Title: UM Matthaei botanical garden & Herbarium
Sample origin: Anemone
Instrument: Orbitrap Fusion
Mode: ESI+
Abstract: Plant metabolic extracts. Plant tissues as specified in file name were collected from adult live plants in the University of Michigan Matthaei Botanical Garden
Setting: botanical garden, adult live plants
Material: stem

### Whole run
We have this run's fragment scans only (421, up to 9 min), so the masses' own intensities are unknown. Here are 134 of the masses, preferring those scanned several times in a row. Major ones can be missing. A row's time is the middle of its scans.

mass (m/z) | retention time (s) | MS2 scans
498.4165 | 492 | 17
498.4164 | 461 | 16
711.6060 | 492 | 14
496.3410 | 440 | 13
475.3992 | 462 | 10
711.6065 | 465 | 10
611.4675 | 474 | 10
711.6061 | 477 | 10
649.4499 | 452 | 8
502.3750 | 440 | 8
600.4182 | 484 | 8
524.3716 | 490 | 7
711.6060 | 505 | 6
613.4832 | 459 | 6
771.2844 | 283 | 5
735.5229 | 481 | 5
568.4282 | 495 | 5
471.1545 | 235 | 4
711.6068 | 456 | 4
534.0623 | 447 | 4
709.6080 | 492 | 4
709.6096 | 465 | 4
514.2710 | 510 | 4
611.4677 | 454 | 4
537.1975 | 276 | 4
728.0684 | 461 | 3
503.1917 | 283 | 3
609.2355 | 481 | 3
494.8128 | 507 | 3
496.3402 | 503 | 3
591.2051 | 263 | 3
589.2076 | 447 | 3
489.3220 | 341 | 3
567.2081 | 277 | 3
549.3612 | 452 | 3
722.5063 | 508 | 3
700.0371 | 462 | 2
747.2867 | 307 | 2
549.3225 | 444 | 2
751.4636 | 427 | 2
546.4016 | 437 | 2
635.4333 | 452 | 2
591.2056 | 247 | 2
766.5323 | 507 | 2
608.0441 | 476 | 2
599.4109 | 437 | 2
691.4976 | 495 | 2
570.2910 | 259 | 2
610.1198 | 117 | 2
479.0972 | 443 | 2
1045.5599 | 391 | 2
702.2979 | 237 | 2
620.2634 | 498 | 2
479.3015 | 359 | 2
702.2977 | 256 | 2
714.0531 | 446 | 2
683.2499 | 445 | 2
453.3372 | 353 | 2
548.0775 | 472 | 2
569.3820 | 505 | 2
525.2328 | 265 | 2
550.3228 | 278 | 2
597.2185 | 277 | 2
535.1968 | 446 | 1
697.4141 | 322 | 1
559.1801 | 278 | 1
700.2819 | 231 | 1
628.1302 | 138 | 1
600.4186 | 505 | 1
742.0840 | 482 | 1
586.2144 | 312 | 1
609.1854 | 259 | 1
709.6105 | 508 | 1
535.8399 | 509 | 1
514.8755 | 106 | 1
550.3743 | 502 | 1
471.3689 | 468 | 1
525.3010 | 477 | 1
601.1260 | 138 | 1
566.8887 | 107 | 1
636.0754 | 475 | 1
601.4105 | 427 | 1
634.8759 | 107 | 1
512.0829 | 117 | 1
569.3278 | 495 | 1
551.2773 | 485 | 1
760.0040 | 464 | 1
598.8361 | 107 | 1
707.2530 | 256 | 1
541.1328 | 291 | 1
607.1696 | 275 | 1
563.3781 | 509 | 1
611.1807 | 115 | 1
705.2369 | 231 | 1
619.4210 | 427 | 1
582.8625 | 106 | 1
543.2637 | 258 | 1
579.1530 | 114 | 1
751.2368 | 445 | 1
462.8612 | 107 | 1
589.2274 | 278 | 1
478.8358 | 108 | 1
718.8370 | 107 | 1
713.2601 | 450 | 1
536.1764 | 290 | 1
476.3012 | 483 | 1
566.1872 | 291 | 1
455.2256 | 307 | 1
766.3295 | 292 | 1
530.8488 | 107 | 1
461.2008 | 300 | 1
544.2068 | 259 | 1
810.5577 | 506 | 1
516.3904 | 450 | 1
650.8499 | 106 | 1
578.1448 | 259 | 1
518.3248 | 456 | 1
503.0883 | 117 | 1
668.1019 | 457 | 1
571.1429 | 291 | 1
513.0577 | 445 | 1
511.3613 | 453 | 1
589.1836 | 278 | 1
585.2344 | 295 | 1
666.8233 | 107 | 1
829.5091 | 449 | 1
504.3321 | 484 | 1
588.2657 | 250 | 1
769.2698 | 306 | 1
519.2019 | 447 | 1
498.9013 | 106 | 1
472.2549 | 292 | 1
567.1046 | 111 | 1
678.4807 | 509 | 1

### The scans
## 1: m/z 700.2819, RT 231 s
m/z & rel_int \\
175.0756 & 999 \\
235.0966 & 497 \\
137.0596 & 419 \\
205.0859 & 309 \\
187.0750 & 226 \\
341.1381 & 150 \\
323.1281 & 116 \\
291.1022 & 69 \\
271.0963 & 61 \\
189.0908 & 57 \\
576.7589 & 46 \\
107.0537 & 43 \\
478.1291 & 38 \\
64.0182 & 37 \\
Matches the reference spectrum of Pinoresinol diglucoside. Formula C32H42O16, ion [M+NH4]+, structure COc1cc(C2OCC3C(c4ccc(OC5OC(CO)C(O)C(O)C5O)c(OC)c4)OCC23)ccc1OC1OC(CO)C(O)C(O)C1O. No standard was run, so an isomer is possible.
Annotated peaks: 137.0596 C8H9O2+; 175.0756 C11H11O2+; 187.0750 C12H11O2+; 189.0908 C12H13O2+; 205.0859 C12H13O3+; 235.0966 C13H15O4+; 271.0963 C16H15O4+; 291.1022 C19H15O3+; 323.1281 C20H19O4+; 341.1381 C20H21O5+

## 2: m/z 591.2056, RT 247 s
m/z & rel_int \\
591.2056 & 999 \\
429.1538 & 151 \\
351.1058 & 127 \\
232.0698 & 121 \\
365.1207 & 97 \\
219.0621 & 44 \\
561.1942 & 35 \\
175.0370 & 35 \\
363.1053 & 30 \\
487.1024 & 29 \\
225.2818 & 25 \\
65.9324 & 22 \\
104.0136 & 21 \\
[M+Na]+ of C27H36O13; a weak lead is Citrusin B, COc1cc(C(O)C(CO)Oc2c(OC)cc(C=CCO)cc2OC)ccc1OC1OC(CO)C(O)C(O)C1O or something close to it.
Annotated peaks: 175.0370 C8H8NaO3+; 219.0621 C10H12NaO4+; 232.0698 C11H13NaO4+•; 351.1058 C15H20NaO8+; 363.1053 C16H20NaO8+; 365.1207 C16H22NaO8+; 561.1942 C26H34NaO12+ (loss of CH2O); 591.2056 C27H36NaO13+ precursor

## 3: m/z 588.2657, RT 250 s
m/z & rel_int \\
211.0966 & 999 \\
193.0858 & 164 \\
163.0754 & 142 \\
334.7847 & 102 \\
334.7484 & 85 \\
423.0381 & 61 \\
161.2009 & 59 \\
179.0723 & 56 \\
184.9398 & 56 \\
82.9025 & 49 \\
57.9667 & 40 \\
[M+NH4]+ of C27H38O13; a weak lead is COc1cc(C(O)C(CO)Oc2c(OC)cc(CCCO)cc2OC)ccc1OC1OC(CO)C(O)C(O)C1O or something close to it. Likely class: Lignan glycosides.
Annotated peaks: 163.0754 C10H11O2+; 193.0858 C11H13O3+; 211.0966 C11H15O4+

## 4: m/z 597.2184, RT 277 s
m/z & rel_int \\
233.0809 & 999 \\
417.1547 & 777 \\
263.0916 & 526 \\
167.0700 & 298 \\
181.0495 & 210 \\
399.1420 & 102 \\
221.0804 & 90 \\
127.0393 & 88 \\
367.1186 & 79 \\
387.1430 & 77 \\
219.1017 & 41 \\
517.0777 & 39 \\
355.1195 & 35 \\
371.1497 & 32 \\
[M+H]+ of C28H36O14; a weak lead is COc1cc(C(=O)C2COC(c3cc(OC)c(OC4OC(CO)C(O)C(O)C4O)c(OC)c3)C2CO)cc(OC)c1O or something close to it.
Annotated peaks: 127.0393 C6H7O3+; 167.0700 C9H11O3+; 181.0495 C9H9O4+; 219.1017 C13H15O3+; 221.0804 C12H13O4+; 233.0809 C13H13O4+; 263.0916 C14H15O5+; 387.1430 C21H23O7+; 417.1547 C22H25O8+

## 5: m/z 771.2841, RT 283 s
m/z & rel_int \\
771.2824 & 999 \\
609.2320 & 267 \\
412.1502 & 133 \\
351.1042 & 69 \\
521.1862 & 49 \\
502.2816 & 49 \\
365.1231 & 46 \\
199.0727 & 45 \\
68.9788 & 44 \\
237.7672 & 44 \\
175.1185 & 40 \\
Ion C37H48NaO16+, likely [M+Na]+ of C37H48O16; structure open.
Structure candidates for C37H48O16 [M+Na]+, most likely first: COc1cc(C(O)C(CO)Oc2c(OC)cc(C3Oc4c(OC)cc(CCCO)cc4C3CO)cc2OC)ccc1OC1OC(CO)C(O)C(O)C1O (in silico): 13%; COc1cc(CC2COC(c3cc(OC)c(OC(CO)C(O)c4ccc(OC5OC(CO)C(O)C(O)C5O)c(OC)c4)c(OC)c3)C2CO)ccc1O (in silico): 7%; other: 80%
Annotated peaks: 199.0727 C11H12NaO2+; 351.1042 C15H20NaO8+; 365.1231 C18H21O8+; 609.2320 C31H38NaO11+; 771.2824 C37H48NaO16+ precursor

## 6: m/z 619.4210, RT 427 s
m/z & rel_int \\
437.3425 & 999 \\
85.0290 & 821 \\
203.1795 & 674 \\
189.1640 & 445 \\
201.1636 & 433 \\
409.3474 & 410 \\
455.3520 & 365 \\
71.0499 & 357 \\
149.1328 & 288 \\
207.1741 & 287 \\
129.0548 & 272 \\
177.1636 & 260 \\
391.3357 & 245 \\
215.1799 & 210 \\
[M+H]+ of C36H58O8; a weak lead is CC1OC(OC2CCC3(C)C(CCC4(C)C3CC=C3C5CC(C)(C)CCC5(C(=O)O)CCC34C)C2(C)CO)C(O)C(O)C1O or something close to it.
Structure candidates for C36H58O8 [M+H]+, most likely first: CC1OC(OC2CCC3(C)C(CCC4(C)C3CC=C3C5CC(C)(C)CCC5(C(=O)O)CCC34C)C2(C)CO)C(O)C(O)C1O: 8%; CC1OC(OC(=O)C23CCC(C)(C)CC2C2=CCC4C5(C)CCC(O)C(C)(CO)C5CCC4(C)C2(C)CC3)C(O)C(O)C1O (in silico): 6%; CC(O)C(O)C(O)C(O)C1OCC2(C)C(CCC3(C)C2CCC2(C)C3CC=C3C4CC(C)(C)CCC4(C(=O)O)CCC32C)O1: 5%; other: 81%
Annotated peaks: 71.0499 C4H7O+; 85.0290 C4H5O2+; 129.0548 C6H9O3+; 149.1328 C11H17+; 177.1636 C13H21+; 189.1640 C14H21+; 201.1636 C15H21+; 203.1795 C15H23+; 207.1741 C14H23O+; 215.1799 C16H23+; 391.3357 C29H43+; 409.3474 C29H45O+; 437.3425 C30H45O2+; 455.3520 C30H47O3+

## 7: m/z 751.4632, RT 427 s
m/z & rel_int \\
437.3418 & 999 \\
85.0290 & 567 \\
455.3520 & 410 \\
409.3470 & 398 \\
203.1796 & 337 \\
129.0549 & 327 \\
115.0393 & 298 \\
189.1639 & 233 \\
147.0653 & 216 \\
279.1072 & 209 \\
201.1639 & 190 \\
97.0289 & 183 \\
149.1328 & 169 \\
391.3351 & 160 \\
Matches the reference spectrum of alpha-Hederin. Formula C41H66O12, ion [M+H]+, structure CC1OC(OC2C(OC3CCC4(C)C(CCC5(C)C4CC=C4C6CC(C)(C)CCC6(C(=O)O)CCC45C)C3(C)CO)OCC(O)C2O)C(O)C(O)C1O. Stereochemistry is not determined.
Annotated peaks: 85.0290 C4H5O2+; 97.0289 C5H5O2+; 115.0393 C5H7O3+; 129.0549 C6H9O3+; 147.0653 C6H11O4+; 149.1328 C11H17+; 189.1639 C14H21+; 201.1639 C15H21+; 203.1796 C15H23+; 279.1072 C11H19O8+; 409.3470 C29H45O+; 437.3418 C30H45O2+; 455.3520 C30H47O3+

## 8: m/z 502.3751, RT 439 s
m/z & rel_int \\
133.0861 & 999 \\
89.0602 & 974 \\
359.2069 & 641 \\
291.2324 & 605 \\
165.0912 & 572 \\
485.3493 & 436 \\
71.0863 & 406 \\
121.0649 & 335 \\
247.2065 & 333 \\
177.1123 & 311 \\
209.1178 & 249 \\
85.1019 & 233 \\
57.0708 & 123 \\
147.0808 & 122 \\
Ion C27H52NO7+, likely [M+NH4]+ of C27H48O7; structure open. Likely class: Benzene and substituted derivatives.
Structure candidates for C27H48O7 [M+NH4]+, most likely first: CCCCCCC(C)(C)c1ccc(OCCOCCOCCOCCOCCOCCO)cc1: 21%; CCCCCCCCCc1ccc(OCCOCCOCCOCCOCCOCCO)cc1: 14%; other: 65%
Annotated peaks: 57.0708 C4H9+; 71.0863 C5H11+; 85.1019 C6H13+; 121.0649 C8H9O+; 147.0808 C10H11O+; 165.0912 C10H13O2+; 209.1178 C12H17O3+; 247.2065 C17H27O+; 359.2069 C18H31O7+; 485.3493 C27H49O7+ (loss of NH3)

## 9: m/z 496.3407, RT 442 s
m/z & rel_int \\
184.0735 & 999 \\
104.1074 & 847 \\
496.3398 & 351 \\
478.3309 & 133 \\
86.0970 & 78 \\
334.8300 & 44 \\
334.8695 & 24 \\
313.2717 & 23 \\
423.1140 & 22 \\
Fragments are those of a lysophosphatidylcholine. Mass fits LPC 16:0, C24H50NO7P, as [M+H]+. Branching and the place of the chain on the backbone are not determined.
Annotated peaks: 86.0970 C5H12N+; 104.1074 C5H14NO+; 184.0735 C5H15NO4P+; 478.3309 C24H49NO6P+ (loss of H2O); 496.3398 C24H51NO7P+ precursor

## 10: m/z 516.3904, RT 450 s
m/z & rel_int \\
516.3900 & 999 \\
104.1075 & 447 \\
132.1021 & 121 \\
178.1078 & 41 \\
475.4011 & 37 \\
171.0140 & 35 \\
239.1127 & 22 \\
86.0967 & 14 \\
[M+H]+ of C28H53NO7; a weak lead is LDGCC 18:1, CCCCCCCCC=CCCCCCCCC(=O)OCC(O)COC(OCC[N+](C)(C)C)C(=O)[O-] or something close to it. A better scan would help confirm this.
Annotated peaks: 104.1075 C5H14NO+; 132.1021 C6H14NO2+; 178.1078 C7H16NO4+; 239.1127 C9H19O7+; 516.3900 C28H54NO7+ precursor

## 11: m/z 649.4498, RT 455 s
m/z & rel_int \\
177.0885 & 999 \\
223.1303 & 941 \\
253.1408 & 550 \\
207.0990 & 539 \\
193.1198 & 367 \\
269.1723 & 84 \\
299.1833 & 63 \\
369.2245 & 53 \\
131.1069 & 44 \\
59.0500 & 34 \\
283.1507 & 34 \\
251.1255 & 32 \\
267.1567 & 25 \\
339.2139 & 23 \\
Ion C32H66NaO11+, likely [M+Na]+ of C32H66O11; structure open. Another ion of the same compound would help confirm this.
Annotated peaks: 131.1069 C7H15O2+; 269.1723 C13H26NaO4+; 299.1833 C14H28NaO5+

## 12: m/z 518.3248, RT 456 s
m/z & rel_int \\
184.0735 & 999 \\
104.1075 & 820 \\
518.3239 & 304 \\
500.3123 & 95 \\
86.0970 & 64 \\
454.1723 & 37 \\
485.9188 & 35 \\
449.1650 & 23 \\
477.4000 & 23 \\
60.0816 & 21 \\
Fragments are those of a lysophosphatidylcholine. Mass fits LPC 18:3, C26H48NO7P, as [M+H]+. The chain is known only by its carbons and double bonds.
Annotated peaks: 86.0970 C5H12N+; 104.1075 C5H14NO+; 184.0735 C5H15NO4P+; 500.3123 C26H47NO6P+ (loss of H2O); 518.3239 C26H49NO7P+ precursor

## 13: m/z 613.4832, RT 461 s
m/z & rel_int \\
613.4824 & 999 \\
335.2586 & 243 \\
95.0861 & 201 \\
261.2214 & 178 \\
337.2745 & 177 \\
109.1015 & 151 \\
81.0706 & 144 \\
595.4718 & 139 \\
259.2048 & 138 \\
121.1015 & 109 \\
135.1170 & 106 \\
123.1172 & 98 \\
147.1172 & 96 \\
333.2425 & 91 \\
Ion C39H65O5+, likely [M+H]+ of C39H64O5; structure open.
Annotated peaks: 81.0706 C6H9+; 95.0861 C7H11+; 109.1015 C8H13+; 121.1015 C9H13+; 123.1172 C9H15+; 135.1170 C10H15+; 147.1172 C11H15+; 259.2048 C18H27O+; 261.2214 C18H29O+; 333.2425 C21H33O3+; 335.2586 C21H35O3+; 337.2745 C21H37O3+; 595.4718 C39H63O4+ (loss of H2O); 613.4824 C39H65O5+ precursor

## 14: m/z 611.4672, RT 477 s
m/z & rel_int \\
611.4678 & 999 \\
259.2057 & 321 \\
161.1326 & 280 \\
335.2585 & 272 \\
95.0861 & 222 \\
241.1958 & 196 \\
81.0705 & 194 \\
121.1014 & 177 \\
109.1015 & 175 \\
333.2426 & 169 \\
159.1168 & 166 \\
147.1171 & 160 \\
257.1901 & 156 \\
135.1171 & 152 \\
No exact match. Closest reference: DG 36:6 ([M+H]+ 613.4827), shifted by -2.0157 (-H2). Ion C39H63O5+, neutral C39H62O5. Treat the relationship as a lead only.
Annotated peaks: 81.0705 C6H9+; 95.0861 C7H11+; 109.1015 C8H13+; 121.1014 C9H13+; 135.1171 C10H15+; 147.1171 C11H15+; 159.1168 C12H15+; 161.1326 C12H17+; 257.1901 C18H25O+; 259.2057 C18H27O+; 333.2426 C21H33O3+; 335.2585 C21H35O3+; 611.4678 C39H63O5+ precursor

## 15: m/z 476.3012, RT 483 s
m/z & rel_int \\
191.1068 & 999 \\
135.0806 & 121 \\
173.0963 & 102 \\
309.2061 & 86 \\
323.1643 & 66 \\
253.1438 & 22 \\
Likely CCCCOCCOCC(O)COc1ccc(C(C)(C)c2ccc(OCC3CO3)cc2)cc1 (C27H38O6, [M+NH4]+). Likely class: Benzene and substituted derivatives.
Structure candidates for C27H38O6 [M+NH4]+, most likely first: CCCCOCCOCC(O)COc1ccc(C(C)(C)c2ccc(OCC3CO3)cc2)cc1: 78%; other: 22%
Annotated peaks: 135.0806 C9H11O+; 173.0963 C12H13O+; 191.1068 C12H15O2+ from *C(C)(C)c1ccc(OCC2CO2)cc1; 309.2061 C18H29O4+ from *C(C)(C)c1ccc(OCC(O)COCCOCCCC)cc1

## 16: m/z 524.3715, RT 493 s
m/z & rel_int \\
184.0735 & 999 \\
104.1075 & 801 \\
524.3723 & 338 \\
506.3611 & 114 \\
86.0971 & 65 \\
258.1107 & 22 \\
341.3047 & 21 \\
Lipid: LPC 18:0 (C26H54NO7P, [M+H]+). Branching and the place of the chain on the backbone are not determined.
Annotated peaks: 86.0971 C5H12N+; 104.1075 C5H14NO+; 184.0735 C5H15NO4P+; 506.3611 C26H53NO6P+ (loss of H2O); 524.3723 C26H55NO7P+ precursor

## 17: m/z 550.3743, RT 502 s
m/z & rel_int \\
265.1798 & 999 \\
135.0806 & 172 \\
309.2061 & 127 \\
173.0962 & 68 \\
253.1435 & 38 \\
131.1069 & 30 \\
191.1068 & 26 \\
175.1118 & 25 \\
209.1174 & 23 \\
Tentatively CCCCOCCOCC(O)COc1ccc(C(C)(C)c2ccc(OCC(O)COCCCC)cc2)cc1 (C31H48O7, [M+NH4]+).
Structure candidates for C31H48O7 [M+NH4]+, most likely first: CCCCOCCOCC(O)COc1ccc(C(C)(C)c2ccc(OCC(O)COCCCC)cc2)cc1: 65%; CC(C)COCCOCC(O)COc1ccc(C(C)(C)c2ccc(OCC(O)COCC(C)C)cc2)cc1 (in silico): 3%; other: 32%
Annotated peaks: 135.0806 C9H11O+; 173.0962 C12H13O+; 265.1798 C16H25O3+; 309.2061 C18H29O4+

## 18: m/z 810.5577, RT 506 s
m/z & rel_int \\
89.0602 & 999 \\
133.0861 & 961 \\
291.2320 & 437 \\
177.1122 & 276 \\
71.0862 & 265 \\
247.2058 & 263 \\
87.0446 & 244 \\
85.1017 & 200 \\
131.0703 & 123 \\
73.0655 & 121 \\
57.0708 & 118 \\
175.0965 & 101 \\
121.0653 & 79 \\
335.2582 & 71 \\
[M+NH4]+ of C41H76O14; a weak lead is CCCCCCCCCc1ccc(OCCOCCOCCOCCOCCOCCOCCOCCOCCOCCOCCOCCOCCO)cc1 or something close to it.
Structure candidates for C41H76O14 [M+NH4]+, most likely first: CCCCCCCCCc1ccc(OCCOCCOCCOCCOCCOCCOCCOCCOCCOCCOCCOCCOCCO)cc1: 23%; CCCCCCC(C)(C)c1ccc(OCCOCCOCCOCCOCCOCCOCCOCCOCCOCCOCCOCCOCCO)cc1: 5%; CCC(C)CCC(CC)c1ccc(OCCOCCOCCOCCOCCOCCOCCOCCOCCOCCOCCOCCOCCO)cc1: 5%; CCCCCC(C)(CC)c1ccc(OCCOCCOCCOCCOCCOCCOCCOCCOCCOCCOCCOCCOCCO)cc1: 3%; other: 64%
Annotated peaks: 57.0708 C4H9+; 71.0862 C5H11+; 73.0655 C4H9O+; 85.1017 C6H13+; 87.0446 C4H7O2+; 89.0602 C4H9O2+; 121.0653 C8H9O+; 131.0703 C6H11O3+; 133.0861 C6H13O3+; 175.0965 C8H15O4+; 177.1122 C8H17O4+; 247.2058 C17H27O+; 291.2320 C19H31O2+; 335.2582 C21H35O3+

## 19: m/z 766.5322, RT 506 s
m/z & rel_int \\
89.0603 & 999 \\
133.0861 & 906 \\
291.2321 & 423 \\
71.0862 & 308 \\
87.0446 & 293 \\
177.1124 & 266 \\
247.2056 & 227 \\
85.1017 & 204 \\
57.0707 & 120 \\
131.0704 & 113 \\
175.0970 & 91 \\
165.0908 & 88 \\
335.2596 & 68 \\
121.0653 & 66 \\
[M+NH4]+ of C39H72O13; a weak lead is CCCCCCCCCc1ccc(OCCOCCOCCOCCOCCOCCOCCOCCOCCOCCOCCOCCO)cc1 or something close to it.
Structure candidates for C39H72O13 [M+NH4]+, most likely first: CCCCCCCCCc1ccc(OCCOCCOCCOCCOCCOCCOCCOCCOCCOCCOCCOCCO)cc1: 33%; CCCCCCC(C)(C)c1ccc(OCCOCCOCCOCCOCCOCCOCCOCCOCCOCCOCCOCCO)cc1: 4%; other: 63%
Annotated peaks: 57.0707 C4H9+; 71.0862 C5H11+; 85.1017 C6H13+; 87.0446 C4H7O2+; 89.0603 C4H9O2+; 121.0653 C8H9O+; 131.0704 C6H11O3+; 133.0861 C6H13O3+; 165.0908 C10H13O2+; 175.0970 C8H15O4+; 177.1124 C8H17O4+; 247.2056 C17H27O+; 291.2321 C19H31O2+; 335.2596 C21H35O3+

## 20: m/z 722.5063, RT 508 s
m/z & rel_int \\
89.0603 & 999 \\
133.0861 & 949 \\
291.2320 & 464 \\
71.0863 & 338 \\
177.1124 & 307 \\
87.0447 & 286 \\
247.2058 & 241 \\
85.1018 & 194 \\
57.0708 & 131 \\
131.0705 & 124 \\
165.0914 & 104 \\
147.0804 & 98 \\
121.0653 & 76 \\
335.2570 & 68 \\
[M+NH4]+ of C37H68O12; a weak lead is CCCCCCCCCc1ccc(OCCOCCOCCOCCOCCOCCOCCOCCOCCOCCOCCO)cc1 or something close to it. Likely class: Phenol ethers.
Structure candidates for C37H68O12 [M+NH4]+, most likely first: CCCCCCCCCc1ccc(OCCOCCOCCOCCOCCOCCOCCOCCOCCOCCOCCO)cc1: 37%; CCCCCCC(C)(C)c1ccc(OCCOCCOCCOCCOCCOCCOCCOCCOCCOCCOCCO)cc1: 11%; CCC(C)CCC(CC)c1ccc(OCCOCCOCCOCCOCCOCCOCCOCCOCCOCCOCCO)cc1: 6%; other: 46%
Annotated peaks: 57.0708 C4H9+; 71.0863 C5H11+; 85.1018 C6H13+; 87.0447 C4H7O2+; 89.0603 C4H9O2+; 121.0653 C8H9O+; 131.0705 C6H11O3+; 133.0861 C6H13O3+; 147.0804 C10H11O+; 165.0914 C10H13O2+; 177.1124 C8H17O4+; 247.2058 C17H27O+; 291.2320 C19H31O2+; 335.2570 C21H35O3+

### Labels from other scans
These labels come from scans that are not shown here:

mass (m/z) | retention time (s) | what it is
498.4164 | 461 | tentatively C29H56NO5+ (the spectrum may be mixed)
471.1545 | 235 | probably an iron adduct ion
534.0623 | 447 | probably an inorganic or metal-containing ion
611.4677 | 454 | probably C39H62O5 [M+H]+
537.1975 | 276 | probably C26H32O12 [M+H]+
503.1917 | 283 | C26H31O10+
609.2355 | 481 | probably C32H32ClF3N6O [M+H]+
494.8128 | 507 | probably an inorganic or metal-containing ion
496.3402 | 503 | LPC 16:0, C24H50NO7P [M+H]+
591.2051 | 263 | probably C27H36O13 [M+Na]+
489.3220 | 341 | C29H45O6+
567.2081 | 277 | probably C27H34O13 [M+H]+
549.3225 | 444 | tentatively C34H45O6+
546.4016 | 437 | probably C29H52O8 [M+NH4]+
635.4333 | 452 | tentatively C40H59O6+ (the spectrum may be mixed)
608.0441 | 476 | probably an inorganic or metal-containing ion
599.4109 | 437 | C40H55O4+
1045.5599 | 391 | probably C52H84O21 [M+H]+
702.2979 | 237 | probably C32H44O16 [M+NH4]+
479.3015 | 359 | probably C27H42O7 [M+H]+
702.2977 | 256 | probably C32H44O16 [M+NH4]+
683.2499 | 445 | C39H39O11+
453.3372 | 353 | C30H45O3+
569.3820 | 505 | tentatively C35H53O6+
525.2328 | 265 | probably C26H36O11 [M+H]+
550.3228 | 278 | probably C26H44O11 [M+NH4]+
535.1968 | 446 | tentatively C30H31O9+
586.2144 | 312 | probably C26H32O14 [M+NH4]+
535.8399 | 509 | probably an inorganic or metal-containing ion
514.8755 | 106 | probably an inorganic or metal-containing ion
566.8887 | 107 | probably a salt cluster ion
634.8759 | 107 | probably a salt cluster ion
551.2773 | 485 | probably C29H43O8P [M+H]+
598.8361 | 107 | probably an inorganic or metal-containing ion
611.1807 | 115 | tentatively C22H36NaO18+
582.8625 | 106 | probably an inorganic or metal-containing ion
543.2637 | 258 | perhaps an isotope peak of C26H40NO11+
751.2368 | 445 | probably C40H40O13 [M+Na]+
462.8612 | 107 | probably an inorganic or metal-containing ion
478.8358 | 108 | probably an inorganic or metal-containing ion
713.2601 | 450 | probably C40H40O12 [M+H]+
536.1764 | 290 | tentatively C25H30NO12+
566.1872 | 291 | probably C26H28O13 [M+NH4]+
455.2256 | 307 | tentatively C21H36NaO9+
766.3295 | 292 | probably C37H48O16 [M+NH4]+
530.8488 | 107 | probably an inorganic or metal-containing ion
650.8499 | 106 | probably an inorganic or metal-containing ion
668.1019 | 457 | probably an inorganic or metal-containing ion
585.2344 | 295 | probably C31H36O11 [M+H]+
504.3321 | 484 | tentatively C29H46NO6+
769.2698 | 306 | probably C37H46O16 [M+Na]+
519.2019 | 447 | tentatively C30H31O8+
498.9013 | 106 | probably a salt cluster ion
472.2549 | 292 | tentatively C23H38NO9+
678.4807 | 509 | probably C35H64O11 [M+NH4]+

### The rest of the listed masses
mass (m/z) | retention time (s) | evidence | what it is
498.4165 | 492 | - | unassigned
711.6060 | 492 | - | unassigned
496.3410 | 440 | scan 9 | LPC 16:0, C24H50NO7P [M+H]+
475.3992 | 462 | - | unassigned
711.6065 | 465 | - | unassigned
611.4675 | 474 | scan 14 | probably C39H62O5 [M+H]+
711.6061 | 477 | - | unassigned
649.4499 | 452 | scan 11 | probably C32H66O11 [M+Na]+
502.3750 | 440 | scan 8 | probably C27H48O7 [M+NH4]+
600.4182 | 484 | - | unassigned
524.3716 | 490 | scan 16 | LPC 18:0, C26H54NO7P [M+H]+
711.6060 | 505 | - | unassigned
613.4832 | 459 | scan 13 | probably C39H64O5 [M+H]+
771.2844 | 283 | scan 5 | probably C37H48O16 [M+Na]+
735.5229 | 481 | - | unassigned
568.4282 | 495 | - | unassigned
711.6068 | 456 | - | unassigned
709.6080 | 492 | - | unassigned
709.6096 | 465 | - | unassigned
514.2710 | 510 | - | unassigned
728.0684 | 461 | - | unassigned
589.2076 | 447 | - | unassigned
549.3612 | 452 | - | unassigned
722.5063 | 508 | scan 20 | tentatively CCCCCCCCCc1ccc(OCCOCCOCCOCCOCCOCCOCCOCCOCCOCCOCCO)cc1 or an isomer, C37H68O12 [M+NH4]+, usually a lab contaminant
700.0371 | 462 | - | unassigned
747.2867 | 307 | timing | probably [M+H]+ of the molecule that gives 769.2698 (C37H46O16)
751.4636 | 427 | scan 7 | putatively alpha-Hederin or an isomer, C41H66O12 [M+H]+
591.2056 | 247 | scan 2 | tentatively Citrusin B or an isomer, C27H36O13 [M+Na]+
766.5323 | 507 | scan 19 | tentatively CCCCCCCCCc1ccc(OCCOCCOCCOCCOCCOCCOCCOCCOCCOCCOCCOCCO)cc1 or an isomer, C39H72O13 [M+NH4]+, usually a lab contaminant
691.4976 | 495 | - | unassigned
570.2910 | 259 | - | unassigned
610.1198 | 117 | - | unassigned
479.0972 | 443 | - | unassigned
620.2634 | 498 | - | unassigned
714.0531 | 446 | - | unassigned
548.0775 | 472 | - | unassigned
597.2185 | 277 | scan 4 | tentatively COc1cc(C(=O)C2COC(c3cc(OC)c(OC4OC(CO)C(O)C(O)C4O)c(OC)c3)C2CO)cc(OC)c1O or an isomer, C28H36O14 [M+H]+
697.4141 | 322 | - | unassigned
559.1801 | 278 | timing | probably [M+Na]+ of the molecule that gives 537.1975 (C26H32O12)
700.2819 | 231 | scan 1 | putatively Pinoresinol diglucoside or an isomer, C32H42O16 [M+NH4]+
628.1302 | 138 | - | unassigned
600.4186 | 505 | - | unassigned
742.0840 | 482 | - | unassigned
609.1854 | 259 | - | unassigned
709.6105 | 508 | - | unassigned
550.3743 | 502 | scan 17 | tentatively CCCCOCCOCC(O)COc1ccc(C(C)(C)c2ccc(OCC(O)COCCCC)cc2)cc1, C31H48O7 [M+NH4]+, usually a lab contaminant
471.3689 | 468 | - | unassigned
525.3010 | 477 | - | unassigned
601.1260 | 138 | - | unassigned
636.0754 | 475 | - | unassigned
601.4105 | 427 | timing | probably [M+H-H2O]+ of the molecule that gives 619.4210 (C36H58O8)
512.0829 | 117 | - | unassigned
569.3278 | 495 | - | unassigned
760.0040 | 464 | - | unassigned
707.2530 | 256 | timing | probably [M+Na]+ of the molecule that gives 702.2977 (C32H44O16)
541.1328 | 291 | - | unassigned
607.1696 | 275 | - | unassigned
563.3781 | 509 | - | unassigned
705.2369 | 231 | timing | probably [M+Na]+ of the molecule that gives 700.2819 (putatively Pinoresinol diglucoside or an isomer)
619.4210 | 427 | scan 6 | tentatively CC1OC(OC2CCC3(C)C(CCC4(C)C3CC=C3C5CC(C)(C)CCC5(C(=O)O)CCC34C)C2(C)CO)C(O)C(O)C1O or an isomer, C36H58O8 [M+H]+
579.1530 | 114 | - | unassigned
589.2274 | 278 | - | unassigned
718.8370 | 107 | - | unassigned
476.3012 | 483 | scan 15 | likely CCCCOCCOCC(O)COc1ccc(C(C)(C)c2ccc(OCC3CO3)cc2)cc1, C27H38O6 [M+NH4]+, usually a lab contaminant
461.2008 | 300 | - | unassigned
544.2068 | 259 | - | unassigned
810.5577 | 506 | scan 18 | tentatively CCCCCCCCCc1ccc(OCCOCCOCCOCCOCCOCCOCCOCCOCCOCCOCCOCCOCCO)cc1 or an isomer, C41H76O14 [M+NH4]+, usually a lab contaminant
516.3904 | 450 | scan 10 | tentatively LDGCC 18:1 or an isomer, C28H53NO7 [M+H]+
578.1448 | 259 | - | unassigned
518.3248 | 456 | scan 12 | LPC 18:3, C26H48NO7P [M+H]+
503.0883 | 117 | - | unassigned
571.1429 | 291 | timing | probably [M+Na]+ of the molecule that gives 566.1872 (C26H28O13)
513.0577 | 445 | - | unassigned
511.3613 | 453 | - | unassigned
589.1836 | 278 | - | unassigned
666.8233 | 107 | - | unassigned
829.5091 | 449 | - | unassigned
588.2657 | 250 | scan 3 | tentatively COc1cc(C(O)C(CO)Oc2c(OC)cc(CCCO)cc2OC)ccc1OC1OC(CO)C(O)C(O)C1O or an isomer, C27H38O13 [M+NH4]+
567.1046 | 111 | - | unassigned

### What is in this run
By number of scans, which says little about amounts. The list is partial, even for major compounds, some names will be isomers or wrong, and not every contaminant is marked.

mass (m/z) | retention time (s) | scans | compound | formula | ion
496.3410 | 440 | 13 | LPC 16:0 | C24H50NO7P | [M+H]+
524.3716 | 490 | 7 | LPC 18:0 | C26H54NO7P | [M+H]+
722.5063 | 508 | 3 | tentatively CCCCCCCCCc1ccc(OCCOCCOCCOCCOCCOCCOCCOCCOCCOCCOCCO)cc1 or an isomer, usually a lab contaminant | C37H68O12 | [M+NH4]+
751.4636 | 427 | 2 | putatively alpha-Hederin or an isomer | C41H66O12 | [M+H]+
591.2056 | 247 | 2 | tentatively Citrusin B or an isomer | C27H36O13 | [M+Na]+
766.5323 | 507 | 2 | tentatively CCCCCCCCCc1ccc(OCCOCCOCCOCCOCCOCCOCCOCCOCCOCCOCCOCCO)cc1 or an isomer, usually a lab contaminant | C39H72O13 | [M+NH4]+
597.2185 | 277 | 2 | tentatively COc1cc(C(=O)C2COC(c3cc(OC)c(OC4OC(CO)C(O)C(O)C4O)c(OC)c3)C2CO)cc(OC)c1O or an isomer | C28H36O14 | [M+H]+
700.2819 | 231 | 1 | putatively Pinoresinol diglucoside or an isomer | C32H42O16 | [M+NH4]+
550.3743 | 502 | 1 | tentatively CCCCOCCOCC(O)COc1ccc(C(C)(C)c2ccc(OCC(O)COCCCC)cc2)cc1, usually a lab contaminant | C31H48O7 | [M+NH4]+
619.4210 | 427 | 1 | tentatively CC1OC(OC2CCC3(C)C(CCC4(C)C3CC=C3C5CC(C)(C)CCC5(C(=O)O)CCC34C)C2(C)CO)C(O)C(O)C1O or an isomer | C36H58O8 | [M+H]+
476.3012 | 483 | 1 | likely CCCCOCCOCC(O)COc1ccc(C(C)(C)c2ccc(OCC3CO3)cc2)cc1, usually a lab contaminant | C27H38O6 | [M+NH4]+
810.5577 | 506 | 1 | tentatively CCCCCCCCCc1ccc(OCCOCCOCCOCCOCCOCCOCCOCCOCCOCCOCCOCCOCCO)cc1 or an isomer, usually a lab contaminant | C41H76O14 | [M+NH4]+
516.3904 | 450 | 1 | tentatively LDGCC 18:1 or an isomer | C28H53NO7 | [M+H]+
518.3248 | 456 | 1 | LPC 18:3 | C26H48NO7P | [M+H]+
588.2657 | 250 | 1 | tentatively COc1cc(C(O)C(CO)Oc2c(OC)cc(CCCO)cc2OC)ccc1OC1OC(CO)C(O)C(O)C1O or an isomer | C27H38O13 | [M+NH4]+